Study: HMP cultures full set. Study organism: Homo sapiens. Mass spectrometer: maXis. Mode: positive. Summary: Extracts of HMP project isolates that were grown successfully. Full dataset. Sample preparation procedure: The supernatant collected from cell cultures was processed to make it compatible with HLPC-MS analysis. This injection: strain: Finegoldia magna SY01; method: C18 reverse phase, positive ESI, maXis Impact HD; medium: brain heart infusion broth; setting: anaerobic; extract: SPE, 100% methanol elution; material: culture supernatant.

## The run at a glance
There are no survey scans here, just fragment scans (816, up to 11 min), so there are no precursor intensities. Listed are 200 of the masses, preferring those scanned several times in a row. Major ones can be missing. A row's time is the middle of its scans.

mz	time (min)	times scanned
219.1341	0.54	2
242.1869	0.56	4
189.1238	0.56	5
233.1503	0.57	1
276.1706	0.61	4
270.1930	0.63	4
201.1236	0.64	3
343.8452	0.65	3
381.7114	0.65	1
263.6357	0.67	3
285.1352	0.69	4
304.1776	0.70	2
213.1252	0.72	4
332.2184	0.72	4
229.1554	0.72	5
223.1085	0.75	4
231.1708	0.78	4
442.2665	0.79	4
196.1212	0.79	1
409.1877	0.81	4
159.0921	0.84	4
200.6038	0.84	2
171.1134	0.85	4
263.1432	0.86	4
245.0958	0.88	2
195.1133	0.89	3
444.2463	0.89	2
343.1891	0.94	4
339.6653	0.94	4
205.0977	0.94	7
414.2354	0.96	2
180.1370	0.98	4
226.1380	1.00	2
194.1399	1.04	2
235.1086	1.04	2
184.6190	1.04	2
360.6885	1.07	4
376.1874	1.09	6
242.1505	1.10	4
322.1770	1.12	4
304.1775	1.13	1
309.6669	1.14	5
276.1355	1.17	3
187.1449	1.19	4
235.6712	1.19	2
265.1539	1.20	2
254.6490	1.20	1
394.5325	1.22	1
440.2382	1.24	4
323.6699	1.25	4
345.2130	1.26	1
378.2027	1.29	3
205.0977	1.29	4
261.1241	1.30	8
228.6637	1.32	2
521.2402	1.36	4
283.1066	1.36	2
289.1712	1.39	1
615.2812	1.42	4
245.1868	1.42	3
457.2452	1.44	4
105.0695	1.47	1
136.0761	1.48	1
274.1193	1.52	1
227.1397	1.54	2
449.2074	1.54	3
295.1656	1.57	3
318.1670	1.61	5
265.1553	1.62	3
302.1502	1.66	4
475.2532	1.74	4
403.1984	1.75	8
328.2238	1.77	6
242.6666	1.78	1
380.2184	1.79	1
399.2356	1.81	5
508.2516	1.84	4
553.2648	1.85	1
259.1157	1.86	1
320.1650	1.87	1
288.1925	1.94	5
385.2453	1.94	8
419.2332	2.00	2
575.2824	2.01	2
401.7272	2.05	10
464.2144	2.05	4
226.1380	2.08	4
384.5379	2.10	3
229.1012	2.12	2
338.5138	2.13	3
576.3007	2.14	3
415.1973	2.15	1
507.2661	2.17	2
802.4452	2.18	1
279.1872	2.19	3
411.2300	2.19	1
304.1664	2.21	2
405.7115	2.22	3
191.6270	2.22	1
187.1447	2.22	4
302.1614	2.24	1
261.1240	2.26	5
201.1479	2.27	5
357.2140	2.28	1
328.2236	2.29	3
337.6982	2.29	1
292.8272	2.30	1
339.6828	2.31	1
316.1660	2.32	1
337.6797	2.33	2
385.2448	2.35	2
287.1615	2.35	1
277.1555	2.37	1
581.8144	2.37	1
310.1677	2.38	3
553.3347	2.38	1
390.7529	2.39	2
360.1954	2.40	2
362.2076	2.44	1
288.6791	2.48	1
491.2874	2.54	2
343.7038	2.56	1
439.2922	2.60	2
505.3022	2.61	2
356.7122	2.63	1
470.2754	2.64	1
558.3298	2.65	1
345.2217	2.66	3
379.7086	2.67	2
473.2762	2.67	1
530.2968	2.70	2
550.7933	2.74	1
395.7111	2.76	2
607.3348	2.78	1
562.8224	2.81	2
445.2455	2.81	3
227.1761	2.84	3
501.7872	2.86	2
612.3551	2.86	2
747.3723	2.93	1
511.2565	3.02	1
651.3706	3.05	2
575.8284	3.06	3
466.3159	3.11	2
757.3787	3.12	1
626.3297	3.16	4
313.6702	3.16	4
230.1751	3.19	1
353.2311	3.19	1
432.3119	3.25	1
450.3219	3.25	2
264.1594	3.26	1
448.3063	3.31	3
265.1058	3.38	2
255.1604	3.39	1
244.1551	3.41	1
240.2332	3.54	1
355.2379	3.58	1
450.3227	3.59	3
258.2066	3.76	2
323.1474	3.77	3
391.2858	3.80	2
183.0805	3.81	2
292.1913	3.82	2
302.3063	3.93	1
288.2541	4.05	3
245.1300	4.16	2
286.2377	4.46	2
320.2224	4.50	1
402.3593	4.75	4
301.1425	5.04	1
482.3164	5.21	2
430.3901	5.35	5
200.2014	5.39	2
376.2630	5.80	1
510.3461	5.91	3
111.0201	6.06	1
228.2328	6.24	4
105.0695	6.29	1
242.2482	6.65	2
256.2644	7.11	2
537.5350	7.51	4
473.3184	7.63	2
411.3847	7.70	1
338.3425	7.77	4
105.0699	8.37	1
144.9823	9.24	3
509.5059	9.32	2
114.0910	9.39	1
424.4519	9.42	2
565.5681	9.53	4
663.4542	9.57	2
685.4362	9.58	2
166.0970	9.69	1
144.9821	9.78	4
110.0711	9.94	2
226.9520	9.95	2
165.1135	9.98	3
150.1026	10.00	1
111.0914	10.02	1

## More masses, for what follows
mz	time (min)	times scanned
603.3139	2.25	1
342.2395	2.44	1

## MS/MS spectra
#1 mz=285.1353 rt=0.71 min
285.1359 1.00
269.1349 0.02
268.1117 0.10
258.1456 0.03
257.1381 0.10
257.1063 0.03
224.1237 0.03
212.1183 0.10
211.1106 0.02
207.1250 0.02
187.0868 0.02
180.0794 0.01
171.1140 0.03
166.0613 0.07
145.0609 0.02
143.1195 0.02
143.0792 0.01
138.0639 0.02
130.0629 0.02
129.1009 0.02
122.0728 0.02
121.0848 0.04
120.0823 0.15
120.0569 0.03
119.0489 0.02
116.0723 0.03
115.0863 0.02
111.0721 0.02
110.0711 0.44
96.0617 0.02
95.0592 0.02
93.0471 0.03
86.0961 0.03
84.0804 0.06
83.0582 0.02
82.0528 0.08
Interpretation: Assigned product ions: 212.1183 C13H14N3+, 110.0711 C5H8N3+. Tentatively CYCLO(-HIS-PHE), O=C1NC(Cc2cnc[nH]2)C(=O)NC1Cc1ccccc1 or a related isomer (C15H16N4O2, [M+H]+). Confidence 0.68. Likely class: Carboxylic acids and derivatives.

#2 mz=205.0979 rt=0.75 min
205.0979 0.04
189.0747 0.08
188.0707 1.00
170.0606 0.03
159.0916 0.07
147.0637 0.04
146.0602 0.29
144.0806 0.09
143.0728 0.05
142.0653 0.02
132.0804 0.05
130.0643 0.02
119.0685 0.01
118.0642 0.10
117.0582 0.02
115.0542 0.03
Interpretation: Peaks explained: 188.0707 C11H10NO2+, 159.0916 C10H11N2+, 146.0602 C9H8NO+, 144.0806 C10H10N+, 132.0804 C9H10N+, 118.0642 C8H8N+. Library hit: Tryptophan; C11H12N2O2; [M+H]+; NC(Cc1c[nH]c2ccccc12)C(=O)O. Could also be O=C(O)CNCc1c[nH]c2ccccc12.

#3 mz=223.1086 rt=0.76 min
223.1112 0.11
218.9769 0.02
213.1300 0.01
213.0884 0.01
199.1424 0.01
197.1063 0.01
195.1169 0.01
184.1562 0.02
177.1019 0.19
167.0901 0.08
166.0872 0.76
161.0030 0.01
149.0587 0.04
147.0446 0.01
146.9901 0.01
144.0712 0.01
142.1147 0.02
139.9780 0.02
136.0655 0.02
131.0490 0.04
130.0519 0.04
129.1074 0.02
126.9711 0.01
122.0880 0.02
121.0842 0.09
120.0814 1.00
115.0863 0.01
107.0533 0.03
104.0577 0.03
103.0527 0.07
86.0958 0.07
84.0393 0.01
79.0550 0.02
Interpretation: Assigned ions: 177.1019 C10H13N2O+, 149.0587 C9H9O2+, 131.0490 C9H7O+, 103.0527 C8H7+. Level 2: Glycyl-L-phenylalanine | C11H14N2O3 | [M+H]+ | NCC(=O)NC(Cc1ccccc1)C(=O)O

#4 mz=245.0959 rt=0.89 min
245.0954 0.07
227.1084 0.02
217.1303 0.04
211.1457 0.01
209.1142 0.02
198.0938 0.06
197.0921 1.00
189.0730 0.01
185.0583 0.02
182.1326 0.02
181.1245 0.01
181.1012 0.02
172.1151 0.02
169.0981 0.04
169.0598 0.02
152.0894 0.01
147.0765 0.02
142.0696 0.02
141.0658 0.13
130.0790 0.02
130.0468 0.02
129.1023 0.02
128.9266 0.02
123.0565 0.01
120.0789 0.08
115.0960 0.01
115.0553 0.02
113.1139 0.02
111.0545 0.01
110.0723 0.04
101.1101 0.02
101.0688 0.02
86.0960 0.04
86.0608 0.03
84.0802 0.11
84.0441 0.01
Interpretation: Losses from the precursor: CH4S to 197.0921. Peaks explained: 197.0921 C9H13N2O3+, 141.0658 C6H9N2O2+, 84.0802 C5H10N+. Tentatively CSCCC1NC(=O)C2CC(O)CN2C1=O or a related isomer (C10H16N2O3S, [M+H]+). Confidence 0.59. Likely class: Carboxylic acids and derivatives.

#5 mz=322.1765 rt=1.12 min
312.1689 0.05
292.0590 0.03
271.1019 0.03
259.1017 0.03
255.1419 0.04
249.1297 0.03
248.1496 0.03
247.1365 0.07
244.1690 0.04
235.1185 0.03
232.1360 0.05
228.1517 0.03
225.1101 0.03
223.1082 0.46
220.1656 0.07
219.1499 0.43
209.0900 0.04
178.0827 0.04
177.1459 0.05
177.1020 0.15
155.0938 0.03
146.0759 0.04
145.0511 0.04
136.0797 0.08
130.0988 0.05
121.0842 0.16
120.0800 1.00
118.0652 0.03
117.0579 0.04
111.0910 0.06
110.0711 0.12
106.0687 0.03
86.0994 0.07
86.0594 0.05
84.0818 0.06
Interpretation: Assigned product ions: 223.1082 C11H15N2O3+, 219.1499 C13H19N2O+, 177.1020 C10H13N2O+. [M+H]+ of C16H23N3O4; probably Val-Phe-Gly, CC(C)C(N)C(=O)NC(Cc1ccccc1)C(=O)NCC(=O)O or a near isomer. Confidence 0.79. Likely class: Polypeptides.

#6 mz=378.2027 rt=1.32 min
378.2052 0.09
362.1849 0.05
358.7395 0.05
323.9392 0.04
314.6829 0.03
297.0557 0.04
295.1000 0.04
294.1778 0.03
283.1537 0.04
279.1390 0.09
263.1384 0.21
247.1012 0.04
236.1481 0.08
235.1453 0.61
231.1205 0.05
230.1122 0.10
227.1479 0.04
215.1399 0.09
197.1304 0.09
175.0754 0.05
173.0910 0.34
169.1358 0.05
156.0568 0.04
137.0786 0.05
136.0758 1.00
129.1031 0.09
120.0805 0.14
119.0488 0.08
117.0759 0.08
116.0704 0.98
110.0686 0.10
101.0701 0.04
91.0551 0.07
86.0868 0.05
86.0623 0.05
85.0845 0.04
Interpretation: Tentatively Tyr-Val-Pro, CC(C)C(NC(=O)C(N)Cc1ccc(O)cc1)C(=O)N1CCCC1C(=O)O or a related isomer (C19H27N3O5, [M+H]+). Confidence 0.67. Likely class: Carboxylic acids and derivatives.

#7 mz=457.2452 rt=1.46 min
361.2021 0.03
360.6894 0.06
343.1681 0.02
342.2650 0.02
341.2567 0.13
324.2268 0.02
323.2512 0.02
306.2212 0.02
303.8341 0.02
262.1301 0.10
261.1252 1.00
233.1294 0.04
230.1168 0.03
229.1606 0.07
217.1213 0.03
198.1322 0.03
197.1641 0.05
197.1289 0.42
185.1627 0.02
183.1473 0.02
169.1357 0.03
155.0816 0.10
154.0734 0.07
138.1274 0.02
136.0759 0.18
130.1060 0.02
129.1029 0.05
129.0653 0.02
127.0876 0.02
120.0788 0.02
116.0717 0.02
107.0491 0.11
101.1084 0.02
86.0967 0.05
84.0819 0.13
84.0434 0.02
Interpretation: Fragments: 197.1289 C10H17N2O2+, 136.0759 C8H10NO+. Tentatively Mabetailiamide, CC(C)C1NC(=O)C2CCCN2C(=O)C(Cc2ccc(O)cc2)NC(=O)C2CCCN2C1=O or a related isomer (C24H32N4O5, [M+H]+). Confidence 0.56.

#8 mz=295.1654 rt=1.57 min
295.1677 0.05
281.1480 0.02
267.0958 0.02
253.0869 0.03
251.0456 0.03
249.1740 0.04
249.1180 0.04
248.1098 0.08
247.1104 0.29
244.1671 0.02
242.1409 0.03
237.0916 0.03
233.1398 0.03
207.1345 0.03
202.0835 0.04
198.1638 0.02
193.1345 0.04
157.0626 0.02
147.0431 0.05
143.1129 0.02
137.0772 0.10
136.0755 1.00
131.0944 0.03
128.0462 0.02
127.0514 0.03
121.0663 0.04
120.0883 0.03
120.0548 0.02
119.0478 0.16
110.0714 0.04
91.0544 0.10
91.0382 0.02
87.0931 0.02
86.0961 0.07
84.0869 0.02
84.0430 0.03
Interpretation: Fragments: 136.0755 C8H10NO+, 119.0478 C8H7O+, 91.0544 C7H7+, 86.0961 C5H12N+. [M+H]+ of C15H22N2O4; probably H-Tyr-Leu-OH, CC(C)CC(NC(=O)C(N)Cc1ccc(O)cc1)C(=O)O or a near isomer. Confidence 0.82. Likely class: Carboxylic acids and derivatives.

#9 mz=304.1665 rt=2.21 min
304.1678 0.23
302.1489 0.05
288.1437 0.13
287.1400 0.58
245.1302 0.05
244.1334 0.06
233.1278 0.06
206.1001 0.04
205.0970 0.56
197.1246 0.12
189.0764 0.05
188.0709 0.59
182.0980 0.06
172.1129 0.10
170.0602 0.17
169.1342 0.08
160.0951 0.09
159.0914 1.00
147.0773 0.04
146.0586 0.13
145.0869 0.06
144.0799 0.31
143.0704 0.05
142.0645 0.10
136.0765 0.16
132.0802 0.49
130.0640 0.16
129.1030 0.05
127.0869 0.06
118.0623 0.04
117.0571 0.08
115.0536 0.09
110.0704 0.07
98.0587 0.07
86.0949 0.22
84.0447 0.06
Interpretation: Losses from the precursor: NH3 to 287.1400. Peaks explained: 287.1400 C16H19N2O3+, 205.0970 C11H13N2O2+, 188.0709 C11H10NO2+, 159.0914 C10H11N2+. Tentatively tryptophylvaline, CC(C)C(NC(=O)C(N)Cc1c[nH]c2ccccc12)C(=O)O or a related isomer (C16H21N3O3, [M+H]+). Confidence 0.55. Likely class: Carboxylic acids and derivatives.

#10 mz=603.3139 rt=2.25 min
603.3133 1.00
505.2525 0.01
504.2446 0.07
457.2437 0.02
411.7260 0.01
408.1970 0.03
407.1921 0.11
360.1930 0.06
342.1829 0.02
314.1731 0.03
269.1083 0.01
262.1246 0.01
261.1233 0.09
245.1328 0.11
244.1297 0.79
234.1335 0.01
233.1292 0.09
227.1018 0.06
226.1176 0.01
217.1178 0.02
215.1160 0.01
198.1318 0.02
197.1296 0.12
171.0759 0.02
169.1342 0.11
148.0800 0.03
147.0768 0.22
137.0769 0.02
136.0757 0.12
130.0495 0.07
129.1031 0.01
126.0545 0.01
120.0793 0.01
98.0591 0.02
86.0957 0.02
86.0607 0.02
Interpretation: Assigned product ions: 147.0768 C5H11N2O3+, 136.0757 C8H10NO+. [M+H]+ of C29H42N6O8; probably CC(C)C(N)C(=O)N1CCCC1C(=O)NC(Cc1ccc(O)cc1)C(=O)N1CCCC1C(=O)NC(CCC(N)=O)C(=O)O or a near isomer. Confidence 0.77. Likely class: Polypeptides.

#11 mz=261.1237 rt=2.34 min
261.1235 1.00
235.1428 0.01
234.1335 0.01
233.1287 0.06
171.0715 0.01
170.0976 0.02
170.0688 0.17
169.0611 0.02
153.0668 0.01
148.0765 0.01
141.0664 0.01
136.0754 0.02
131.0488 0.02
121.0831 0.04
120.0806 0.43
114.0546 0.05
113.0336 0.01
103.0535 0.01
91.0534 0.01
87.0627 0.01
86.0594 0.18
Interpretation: Peaks explained: 233.1287 C13H17N2O2+, 131.0488 C9H7O+, 114.0546 C5H8NO2+, 103.0535 C8H7+. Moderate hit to cyclo(Phe-4-Hyp), O=C1NC(Cc2ccccc2)C(=O)N2CC(O)CC12; C14H16N2O3 as [M+H]+. The formula is firmer than the structure. (Carboxylic acids and derivatives)

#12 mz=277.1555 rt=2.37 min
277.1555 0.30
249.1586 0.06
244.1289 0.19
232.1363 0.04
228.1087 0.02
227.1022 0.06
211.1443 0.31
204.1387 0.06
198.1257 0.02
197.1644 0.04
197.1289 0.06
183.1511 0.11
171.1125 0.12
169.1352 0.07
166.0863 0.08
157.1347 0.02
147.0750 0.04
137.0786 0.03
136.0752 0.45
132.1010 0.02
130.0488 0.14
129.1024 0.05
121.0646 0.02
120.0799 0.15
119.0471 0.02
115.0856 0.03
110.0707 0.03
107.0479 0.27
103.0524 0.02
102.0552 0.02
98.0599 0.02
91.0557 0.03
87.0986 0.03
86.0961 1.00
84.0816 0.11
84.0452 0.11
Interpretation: Assigned product ions: 211.1443 C11H19N2O2+, 136.0752 C8H10NO+, 107.0479 C7H7O+, 86.0961 C5H12N+. Tentatively Cyclo(Tyr-Leu), CC(C)CC1NC(=O)C(Cc2ccc(O)cc2)NC1=O or a related isomer (C15H20N2O3, [M+H]+). Confidence 0.67.
Structure candidates for C15H20N2O3 [M+H]+, most likely first: Cyclo(Tyr-Leu), CC(C)CC1NC(=O)C(Cc2ccc(O)cc2)NC1=O, p=0.43; CCC(C)C1NC(=O)C(Cc2ccc(O)cc2)NC1=O, p=0.11; other, p=0.46

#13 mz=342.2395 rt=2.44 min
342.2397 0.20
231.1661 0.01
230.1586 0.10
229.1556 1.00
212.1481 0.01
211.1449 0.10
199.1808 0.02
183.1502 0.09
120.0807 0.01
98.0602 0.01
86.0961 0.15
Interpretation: Fragments: 229.1556 C11H21N2O3+, 86.0961 C5H12N+. [M+H]+ of C17H31N3O4: diprotin A, CCC(C)C(N)C(=O)N1CCCC1C(=O)NC(C(=O)O)C(C)CC, or an isomer much like it. Confidence 0.99.
Structure candidates for C17H31N3O4 [M+H]+, most likely first: diprotin A, CCC(C)C(N)C(=O)N1CCCC1C(=O)NC(C(=O)O)C(C)CC, p=0.20; Leu-Pro-Ile, CCC(C)C(NC(=O)C1CCCN1C(=O)C(N)CC(C)C)C(=O)O, p=0.07; Ile-Pro-Leu, CCC(C)C(N)C(=O)N1CCCC1C(=O)NC(CC(C)C)C(=O)O, p=0.06; Leu-Pro-Leu, CC(C)CC(N)C(=O)N1CCCC1C(=O)NC(CC(C)C)C(=O)O, p=0.05; other, p=0.62

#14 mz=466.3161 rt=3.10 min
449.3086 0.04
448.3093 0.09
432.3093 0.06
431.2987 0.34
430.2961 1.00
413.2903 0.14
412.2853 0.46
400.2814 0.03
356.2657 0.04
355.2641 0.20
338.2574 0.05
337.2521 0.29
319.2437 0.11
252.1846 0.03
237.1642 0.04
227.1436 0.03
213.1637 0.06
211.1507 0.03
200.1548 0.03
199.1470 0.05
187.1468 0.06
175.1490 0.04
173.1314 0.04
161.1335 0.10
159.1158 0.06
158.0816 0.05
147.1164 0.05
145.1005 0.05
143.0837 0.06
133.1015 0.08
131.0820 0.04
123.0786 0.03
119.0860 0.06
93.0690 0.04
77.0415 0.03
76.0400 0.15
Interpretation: Assigned product ions: 430.2961 C26H40NO4+, 412.2853 C26H38NO3+. C26H43NO6, [M+H]+: glycohyocholic acid or an isomer (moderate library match). CC(CCC(=O)NCC(=O)O)C1CCC2C3C(O)C(O)C4CC(O)CCC4(C)C3CCC12C. Belongs to Lipids and lipid-like molecules > Steroids and steroid derivatives.

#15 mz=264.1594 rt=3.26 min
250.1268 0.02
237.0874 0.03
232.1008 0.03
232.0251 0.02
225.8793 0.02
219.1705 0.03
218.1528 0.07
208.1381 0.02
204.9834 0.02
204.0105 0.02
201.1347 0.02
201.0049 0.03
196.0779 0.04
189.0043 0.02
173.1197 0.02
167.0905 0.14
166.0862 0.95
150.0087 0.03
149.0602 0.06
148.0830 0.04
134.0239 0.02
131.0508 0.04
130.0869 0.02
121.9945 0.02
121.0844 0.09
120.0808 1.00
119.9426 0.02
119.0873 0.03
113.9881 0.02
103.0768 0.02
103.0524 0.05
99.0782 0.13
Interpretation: Fragments: 218.1528 C14H20NO+, 166.0862 C9H12NO2+, 149.0602 C9H9O2+. [M+H]+ of Phe-C6:0 (C15H21NO3); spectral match. C(c1ccccc1)C(NC(=O)CCCCC)C(=O)O

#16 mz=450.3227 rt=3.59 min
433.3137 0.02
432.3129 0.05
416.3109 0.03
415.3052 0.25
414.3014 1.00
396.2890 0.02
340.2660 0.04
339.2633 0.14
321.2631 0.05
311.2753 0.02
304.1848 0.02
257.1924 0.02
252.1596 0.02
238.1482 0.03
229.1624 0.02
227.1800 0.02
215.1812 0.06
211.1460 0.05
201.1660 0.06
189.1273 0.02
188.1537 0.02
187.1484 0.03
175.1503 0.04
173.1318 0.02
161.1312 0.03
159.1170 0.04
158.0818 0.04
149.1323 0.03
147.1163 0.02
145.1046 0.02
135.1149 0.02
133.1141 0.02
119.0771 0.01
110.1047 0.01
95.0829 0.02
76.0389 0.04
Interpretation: Neutral losses: H2O (water) to 432.3129, H4O2 (two waters) to 414.3014. Tentative: Glycoursodeoxycholic acid (C26H43NO5, [M+H]+), CC(CCC(=O)NCC(=O)O)C1CCC2C3C(O)CC4CC(O)CCC4(C)C3CCC12C, or a close isomer. The isomer glycodeoxycholic acid (CC(CCC(=O)NCC(=O)O)C1CCC2C3CCC4CC(O)CCC4(C)C3CC(O)C12C) fits about as well.

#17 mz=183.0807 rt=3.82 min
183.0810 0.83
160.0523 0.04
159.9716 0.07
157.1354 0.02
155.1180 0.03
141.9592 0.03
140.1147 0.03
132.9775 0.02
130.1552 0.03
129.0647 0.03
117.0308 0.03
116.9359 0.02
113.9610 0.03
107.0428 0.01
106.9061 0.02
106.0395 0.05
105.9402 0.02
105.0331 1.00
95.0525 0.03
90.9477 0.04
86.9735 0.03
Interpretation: Losses from the precursor: C6H6 to 105.0331. [M+H]+ of C13H10O, probably Benzophenone, O=C(c1ccccc1)c1ccccc1. Confidence 0.90. Likely class: Benzene and substituted derivatives.
Structure candidates for C13H10O [M+H]+, most likely first: Benzophenone, O=C(c1ccccc1)c1ccccc1, p=0.90; other, p=0.10

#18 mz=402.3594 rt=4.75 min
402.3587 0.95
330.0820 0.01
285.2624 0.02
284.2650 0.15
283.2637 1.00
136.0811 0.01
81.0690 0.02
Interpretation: [M]+ of C23H48NO4; probably 2-hexadecanoyloxyethyl-bis(2-hydroxyethyl)-methylazanium, CCCCCCCCCCCCCCCC(=O)OCC[N+](C)(CCO)CCO or a near isomer. Confidence 0.70.

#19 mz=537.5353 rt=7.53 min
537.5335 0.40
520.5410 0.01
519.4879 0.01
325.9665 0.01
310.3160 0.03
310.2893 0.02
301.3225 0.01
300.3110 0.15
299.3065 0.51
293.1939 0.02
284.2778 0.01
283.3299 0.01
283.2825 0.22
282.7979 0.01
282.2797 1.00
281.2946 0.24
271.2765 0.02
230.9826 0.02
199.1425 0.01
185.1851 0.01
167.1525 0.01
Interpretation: Tentatively N-[2-(hexadecanoylamino)ethyl]hexadecanamide, CCCCCCCCCCCCCCCC(=O)NCCNC(=O)CCCCCCCCCCCCCCC or a related isomer (C34H68N2O2, [M+H]+). Confidence 0.68. Likely class: Fatty Acyls.

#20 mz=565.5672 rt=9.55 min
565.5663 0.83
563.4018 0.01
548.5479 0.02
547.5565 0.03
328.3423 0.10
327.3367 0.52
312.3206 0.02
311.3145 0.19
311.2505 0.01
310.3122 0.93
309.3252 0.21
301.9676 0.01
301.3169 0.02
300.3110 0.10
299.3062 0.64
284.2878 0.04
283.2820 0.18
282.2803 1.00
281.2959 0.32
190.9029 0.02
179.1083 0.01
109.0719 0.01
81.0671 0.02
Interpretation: Peaks explained: 327.3367 C20H43N2O+, 309.3252 C20H41N2+, 299.3062 C18H39N2O+, 282.2803 C18H36NO+, 281.2959 C18H37N2+. [M+H]+ of C36H72N2O2; probably N-[2-(hexadecanoylamino)ethyl]octadecanamide, CCCCCCCCCCCCCCCCCC(=O)NCCNC(=O)CCCCCCCCCCCCCCC or a near isomer. Confidence 0.73. Likely class: Fatty Acyls.

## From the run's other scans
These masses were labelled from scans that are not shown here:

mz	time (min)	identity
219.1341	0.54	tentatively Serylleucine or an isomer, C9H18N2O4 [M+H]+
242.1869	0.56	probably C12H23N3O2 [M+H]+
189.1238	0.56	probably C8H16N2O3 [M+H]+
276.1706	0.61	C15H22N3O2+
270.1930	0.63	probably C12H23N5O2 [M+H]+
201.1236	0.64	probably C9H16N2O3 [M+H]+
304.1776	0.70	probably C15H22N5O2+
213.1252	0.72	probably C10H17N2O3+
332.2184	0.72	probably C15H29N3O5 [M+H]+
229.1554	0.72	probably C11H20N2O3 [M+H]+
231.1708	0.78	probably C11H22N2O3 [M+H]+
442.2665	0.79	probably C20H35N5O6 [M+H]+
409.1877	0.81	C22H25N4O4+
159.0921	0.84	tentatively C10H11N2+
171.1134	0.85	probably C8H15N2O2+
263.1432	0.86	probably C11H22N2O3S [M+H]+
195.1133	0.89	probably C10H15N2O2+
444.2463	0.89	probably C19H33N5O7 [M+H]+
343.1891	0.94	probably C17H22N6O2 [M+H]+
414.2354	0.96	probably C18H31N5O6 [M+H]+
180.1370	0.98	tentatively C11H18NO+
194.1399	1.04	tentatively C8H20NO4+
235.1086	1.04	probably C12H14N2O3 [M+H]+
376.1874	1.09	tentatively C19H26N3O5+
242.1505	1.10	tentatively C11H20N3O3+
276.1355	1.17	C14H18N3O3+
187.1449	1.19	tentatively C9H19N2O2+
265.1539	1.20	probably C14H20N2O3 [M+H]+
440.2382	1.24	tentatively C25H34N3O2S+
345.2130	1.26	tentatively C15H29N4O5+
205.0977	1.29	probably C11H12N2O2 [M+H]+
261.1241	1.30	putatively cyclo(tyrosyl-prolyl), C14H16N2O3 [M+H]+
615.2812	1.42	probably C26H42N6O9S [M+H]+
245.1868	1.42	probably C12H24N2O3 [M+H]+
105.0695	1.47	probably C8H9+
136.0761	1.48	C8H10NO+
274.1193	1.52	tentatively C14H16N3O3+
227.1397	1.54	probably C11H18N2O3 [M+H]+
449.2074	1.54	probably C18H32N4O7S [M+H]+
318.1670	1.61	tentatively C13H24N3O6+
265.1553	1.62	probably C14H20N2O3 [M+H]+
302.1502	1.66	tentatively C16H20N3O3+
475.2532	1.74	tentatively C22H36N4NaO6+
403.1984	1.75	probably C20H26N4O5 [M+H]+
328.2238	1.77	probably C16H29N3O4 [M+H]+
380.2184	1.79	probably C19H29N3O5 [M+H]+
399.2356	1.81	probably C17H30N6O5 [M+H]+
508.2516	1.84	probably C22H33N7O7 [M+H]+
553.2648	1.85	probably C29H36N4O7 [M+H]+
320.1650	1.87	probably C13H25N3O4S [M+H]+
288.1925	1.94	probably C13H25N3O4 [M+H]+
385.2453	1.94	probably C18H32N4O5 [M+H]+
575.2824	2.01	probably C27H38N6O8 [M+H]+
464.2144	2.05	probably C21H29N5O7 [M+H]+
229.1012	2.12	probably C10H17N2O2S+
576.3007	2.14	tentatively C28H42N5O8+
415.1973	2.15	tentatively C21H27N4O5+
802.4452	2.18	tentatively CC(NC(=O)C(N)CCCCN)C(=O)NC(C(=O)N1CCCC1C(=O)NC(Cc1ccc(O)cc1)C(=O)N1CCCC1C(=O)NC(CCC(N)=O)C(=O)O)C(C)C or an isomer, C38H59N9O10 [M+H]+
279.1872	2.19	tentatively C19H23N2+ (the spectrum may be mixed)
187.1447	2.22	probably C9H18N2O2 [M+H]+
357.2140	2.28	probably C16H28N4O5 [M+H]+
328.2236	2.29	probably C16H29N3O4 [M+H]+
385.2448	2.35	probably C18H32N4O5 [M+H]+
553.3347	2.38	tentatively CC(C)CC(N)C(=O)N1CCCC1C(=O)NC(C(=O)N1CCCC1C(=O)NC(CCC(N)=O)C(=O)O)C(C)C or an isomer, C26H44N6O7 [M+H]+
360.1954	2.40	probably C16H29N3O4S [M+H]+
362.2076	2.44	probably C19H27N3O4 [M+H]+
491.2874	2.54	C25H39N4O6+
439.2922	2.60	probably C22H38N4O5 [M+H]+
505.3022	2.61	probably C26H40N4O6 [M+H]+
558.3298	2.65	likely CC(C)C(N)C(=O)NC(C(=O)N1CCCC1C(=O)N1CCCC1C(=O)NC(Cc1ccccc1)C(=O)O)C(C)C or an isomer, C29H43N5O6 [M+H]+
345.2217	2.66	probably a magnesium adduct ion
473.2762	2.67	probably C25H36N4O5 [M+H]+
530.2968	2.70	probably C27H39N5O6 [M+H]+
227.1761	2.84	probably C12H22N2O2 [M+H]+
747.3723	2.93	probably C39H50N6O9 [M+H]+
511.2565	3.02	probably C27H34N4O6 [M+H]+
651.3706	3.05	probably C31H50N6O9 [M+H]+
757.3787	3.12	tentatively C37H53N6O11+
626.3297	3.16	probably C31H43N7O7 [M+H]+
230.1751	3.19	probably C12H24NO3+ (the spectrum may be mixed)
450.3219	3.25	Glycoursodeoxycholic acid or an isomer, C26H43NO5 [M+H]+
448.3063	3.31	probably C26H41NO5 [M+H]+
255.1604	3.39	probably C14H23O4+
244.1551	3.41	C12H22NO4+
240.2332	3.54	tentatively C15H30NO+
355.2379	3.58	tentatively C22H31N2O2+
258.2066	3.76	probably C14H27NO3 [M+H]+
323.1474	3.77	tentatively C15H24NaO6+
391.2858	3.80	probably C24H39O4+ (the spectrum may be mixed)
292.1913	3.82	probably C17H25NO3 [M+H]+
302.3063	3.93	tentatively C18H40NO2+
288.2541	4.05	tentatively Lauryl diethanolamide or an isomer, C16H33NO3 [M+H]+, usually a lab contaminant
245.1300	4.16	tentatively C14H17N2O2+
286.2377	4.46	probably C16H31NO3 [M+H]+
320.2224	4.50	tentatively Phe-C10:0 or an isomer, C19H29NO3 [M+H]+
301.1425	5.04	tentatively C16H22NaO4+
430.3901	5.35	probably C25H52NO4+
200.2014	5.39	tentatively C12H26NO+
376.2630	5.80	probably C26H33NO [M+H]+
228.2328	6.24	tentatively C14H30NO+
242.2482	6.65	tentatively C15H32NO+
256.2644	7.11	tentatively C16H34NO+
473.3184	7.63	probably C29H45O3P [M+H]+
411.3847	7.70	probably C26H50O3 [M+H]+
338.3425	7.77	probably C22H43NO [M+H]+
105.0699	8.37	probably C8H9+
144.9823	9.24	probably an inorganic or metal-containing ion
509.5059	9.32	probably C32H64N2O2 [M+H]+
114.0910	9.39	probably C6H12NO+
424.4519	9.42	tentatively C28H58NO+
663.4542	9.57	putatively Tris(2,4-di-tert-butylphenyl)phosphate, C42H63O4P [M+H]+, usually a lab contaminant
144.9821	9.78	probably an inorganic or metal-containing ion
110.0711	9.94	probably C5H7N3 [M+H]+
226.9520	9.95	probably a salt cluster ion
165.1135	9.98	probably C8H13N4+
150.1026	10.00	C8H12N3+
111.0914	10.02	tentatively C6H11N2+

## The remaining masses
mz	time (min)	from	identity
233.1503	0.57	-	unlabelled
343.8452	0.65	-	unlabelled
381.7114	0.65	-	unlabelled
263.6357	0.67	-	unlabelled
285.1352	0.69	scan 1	tentatively CYCLO(-HIS-PHE) or an isomer, C15H16N4O2 [M+H]+
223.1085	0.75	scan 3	putatively Glycyl-L-phenylalanine, C11H14N2O3 [M+H]+
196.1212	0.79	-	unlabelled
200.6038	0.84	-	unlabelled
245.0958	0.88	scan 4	tentatively CSCCC1NC(=O)C2CC(O)CN2C1=O or an isomer, C10H16N2O3S [M+H]+
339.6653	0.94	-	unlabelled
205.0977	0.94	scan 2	putatively Tryptophan or an isomer, C11H12N2O2 [M+H]+
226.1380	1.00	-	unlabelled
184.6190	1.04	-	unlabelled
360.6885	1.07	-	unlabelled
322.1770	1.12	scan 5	likely Val-Phe-Gly or an isomer, C16H23N3O4 [M+H]+
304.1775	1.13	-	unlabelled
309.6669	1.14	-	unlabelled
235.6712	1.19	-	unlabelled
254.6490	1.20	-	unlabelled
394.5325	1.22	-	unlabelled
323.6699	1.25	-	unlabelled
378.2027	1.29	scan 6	tentatively Tyr-Val-Pro or an isomer, C19H27N3O5 [M+H]+
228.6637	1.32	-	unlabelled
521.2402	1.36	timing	probably [2M+H]+ of the molecule that gives 261.1241 (putatively cyclo(tyrosyl-prolyl))
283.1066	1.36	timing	probably [M+Na]+ of the molecule that gives 261.1241 (putatively cyclo(tyrosyl-prolyl))
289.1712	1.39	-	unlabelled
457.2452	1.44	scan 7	tentatively Mabetailiamide or an isomer, C24H32N4O5 [M+H]+
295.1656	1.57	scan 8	likely H-Tyr-Leu-OH or an isomer, C15H22N2O4 [M+H]+
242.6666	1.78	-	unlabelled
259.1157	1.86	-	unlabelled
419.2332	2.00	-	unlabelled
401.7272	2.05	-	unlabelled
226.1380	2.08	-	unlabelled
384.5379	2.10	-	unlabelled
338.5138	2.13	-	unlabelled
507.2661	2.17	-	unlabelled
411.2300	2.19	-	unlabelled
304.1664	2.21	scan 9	tentatively tryptophylvaline or an isomer, C16H21N3O3 [M+H]+
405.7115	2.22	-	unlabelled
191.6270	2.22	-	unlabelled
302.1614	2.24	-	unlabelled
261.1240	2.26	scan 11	tentatively cyclo(Phe-4-Hyp) or an isomer, C14H16N2O3 [M+H]+
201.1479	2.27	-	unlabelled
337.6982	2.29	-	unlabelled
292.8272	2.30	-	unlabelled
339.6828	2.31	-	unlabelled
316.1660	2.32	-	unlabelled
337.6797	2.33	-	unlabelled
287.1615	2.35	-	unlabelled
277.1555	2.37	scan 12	tentatively Cyclo(Tyr-Leu) or an isomer, C15H20N2O3 [M+H]+
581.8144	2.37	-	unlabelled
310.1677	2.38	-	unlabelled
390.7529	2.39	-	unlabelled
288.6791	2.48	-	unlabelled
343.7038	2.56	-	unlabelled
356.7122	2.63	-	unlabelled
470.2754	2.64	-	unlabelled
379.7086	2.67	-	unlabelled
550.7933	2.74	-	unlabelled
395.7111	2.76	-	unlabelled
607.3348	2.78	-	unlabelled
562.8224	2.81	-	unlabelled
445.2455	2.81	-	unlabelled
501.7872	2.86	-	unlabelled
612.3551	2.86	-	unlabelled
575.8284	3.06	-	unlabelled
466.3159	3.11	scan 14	tentatively glycohyocholic acid or an isomer, C26H43NO6 [M+H]+
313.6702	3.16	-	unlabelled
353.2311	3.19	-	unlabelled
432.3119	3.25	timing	probably [M+H-H2O]+ of the molecule that gives 450.3219 (Glycoursodeoxycholic acid or an isomer)
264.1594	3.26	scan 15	putatively Phe-C6:0, C15H21NO3 [M+H]+
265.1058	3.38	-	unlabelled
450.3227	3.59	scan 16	tentatively Glycoursodeoxycholic acid or an isomer, C26H43NO5 [M+H]+
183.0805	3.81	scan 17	likely Benzophenone, C13H10O [M+H]+, usually a lab contaminant
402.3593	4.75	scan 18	likely 2-hexadecanoyloxyethyl-bis(2-hydroxyethyl)-methylazanium or an isomer, C23H48NO4 [M]+, usually a lab contaminant
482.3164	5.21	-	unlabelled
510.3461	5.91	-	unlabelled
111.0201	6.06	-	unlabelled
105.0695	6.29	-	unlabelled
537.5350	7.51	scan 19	tentatively N-[2-(hexadecanoylamino)ethyl]hexadecanamide or an isomer, C34H68N2O2 [M+H]+, usually a lab contaminant
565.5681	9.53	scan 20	likely N-[2-(hexadecanoylamino)ethyl]octadecanamide or an isomer, C36H72N2O2 [M+H]+, usually a lab contaminant
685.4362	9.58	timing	probably [M+Na]+ of the molecule that gives 663.4542 (putatively Tris(2,4-di-tert-butylphenyl)phosphate), usually a lab contaminant
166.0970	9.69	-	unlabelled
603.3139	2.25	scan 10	likely CC(C)C(N)C(=O)N1CCCC1C(=O)NC(Cc1ccc(O)cc1)C(=O)N1CCCC1C(=O)NC(CCC(N)=O)C(=O)O or an isomer, C29H42N6O8 [M+H]+
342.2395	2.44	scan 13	diprotin A or an isomer, C17H31N3O4 [M+H]+

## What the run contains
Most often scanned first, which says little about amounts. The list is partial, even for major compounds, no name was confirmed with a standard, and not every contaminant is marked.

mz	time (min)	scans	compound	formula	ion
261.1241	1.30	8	putatively cyclo(tyrosyl-prolyl)	C14H16N2O3	[M+H]+
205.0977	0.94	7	putatively Tryptophan or an isomer	C11H12N2O2	[M+H]+
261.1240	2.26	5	tentatively cyclo(Phe-4-Hyp) or an isomer	C14H16N2O3	[M+H]+
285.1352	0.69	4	tentatively CYCLO(-HIS-PHE) or an isomer	C15H16N4O2	[M+H]+
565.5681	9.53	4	likely N-[2-(hexadecanoylamino)ethyl]octadecanamide or an isomer, usually a lab contaminant	C36H72N2O2	[M+H]+
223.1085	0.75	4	putatively Glycyl-L-phenylalanine	C11H14N2O3	[M+H]+
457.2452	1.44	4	tentatively Mabetailiamide or an isomer	C24H32N4O5	[M+H]+
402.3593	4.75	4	likely 2-hexadecanoyloxyethyl-bis(2-hydroxyethyl)-methylazanium or an isomer, usually a lab contaminant	C23H48NO4	[M]+
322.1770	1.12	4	likely Val-Phe-Gly or an isomer	C16H23N3O4	[M+H]+
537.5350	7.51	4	tentatively N-[2-(hexadecanoylamino)ethyl]hexadecanamide or an isomer, usually a lab contaminant	C34H68N2O2	[M+H]+
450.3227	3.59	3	tentatively Glycoursodeoxycholic acid or an isomer	C26H43NO5	[M+H]+
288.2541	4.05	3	tentatively Lauryl diethanolamide or an isomer, usually a lab contaminant	C16H33NO3	[M+H]+
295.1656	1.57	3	likely H-Tyr-Leu-OH or an isomer	C15H22N2O4	[M+H]+
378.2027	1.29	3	tentatively Tyr-Val-Pro or an isomer	C19H27N3O5	[M+H]+
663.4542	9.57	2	putatively Tris(2,4-di-tert-butylphenyl)phosphate, usually a lab contaminant	C42H63O4P	[M+H]+
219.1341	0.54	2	tentatively Serylleucine or an isomer	C9H18N2O4	[M+H]+
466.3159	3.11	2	tentatively glycohyocholic acid or an isomer	C26H43NO6	[M+H]+
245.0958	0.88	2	tentatively CSCCC1NC(=O)C2CC(O)CN2C1=O or an isomer	C10H16N2O3S	[M+H]+
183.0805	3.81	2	likely Benzophenone, usually a lab contaminant	C13H10O	[M+H]+
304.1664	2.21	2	tentatively tryptophylvaline or an isomer	C16H21N3O3	[M+H]+
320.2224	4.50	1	tentatively Phe-C10:0 or an isomer	C19H29NO3	[M+H]+
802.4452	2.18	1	tentatively CC(NC(=O)C(N)CCCCN)C(=O)NC(C(=O)N1CCCC1C(=O)NC(Cc1ccc(O)cc1)C(=O)N1CCCC1C(=O)NC(CCC(N)=O)C(=O)O)C(C)C or an isomer	C38H59N9O10	[M+H]+
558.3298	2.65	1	likely CC(C)C(N)C(=O)NC(C(=O)N1CCCC1C(=O)N1CCCC1C(=O)NC(Cc1ccccc1)C(=O)O)C(C)C or an isomer	C29H43N5O6	[M+H]+
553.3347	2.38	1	tentatively CC(C)CC(N)C(=O)N1CCCC1C(=O)NC(C(=O)N1CCCC1C(=O)NC(CCC(N)=O)C(=O)O)C(C)C or an isomer	C26H44N6O7	[M+H]+
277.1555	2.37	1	tentatively Cyclo(Tyr-Leu) or an isomer	C15H20N2O3	[M+H]+
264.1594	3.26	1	putatively Phe-C6:0	C15H21NO3	[M+H]+
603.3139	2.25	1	likely CC(C)C(N)C(=O)N1CCCC1C(=O)NC(Cc1ccc(O)cc1)C(=O)N1CCCC1C(=O)NC(CCC(N)=O)C(=O)O or an isomer	C29H42N6O8	[M+H]+
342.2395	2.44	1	diprotin A or an isomer	C17H31N3O4	[M+H]+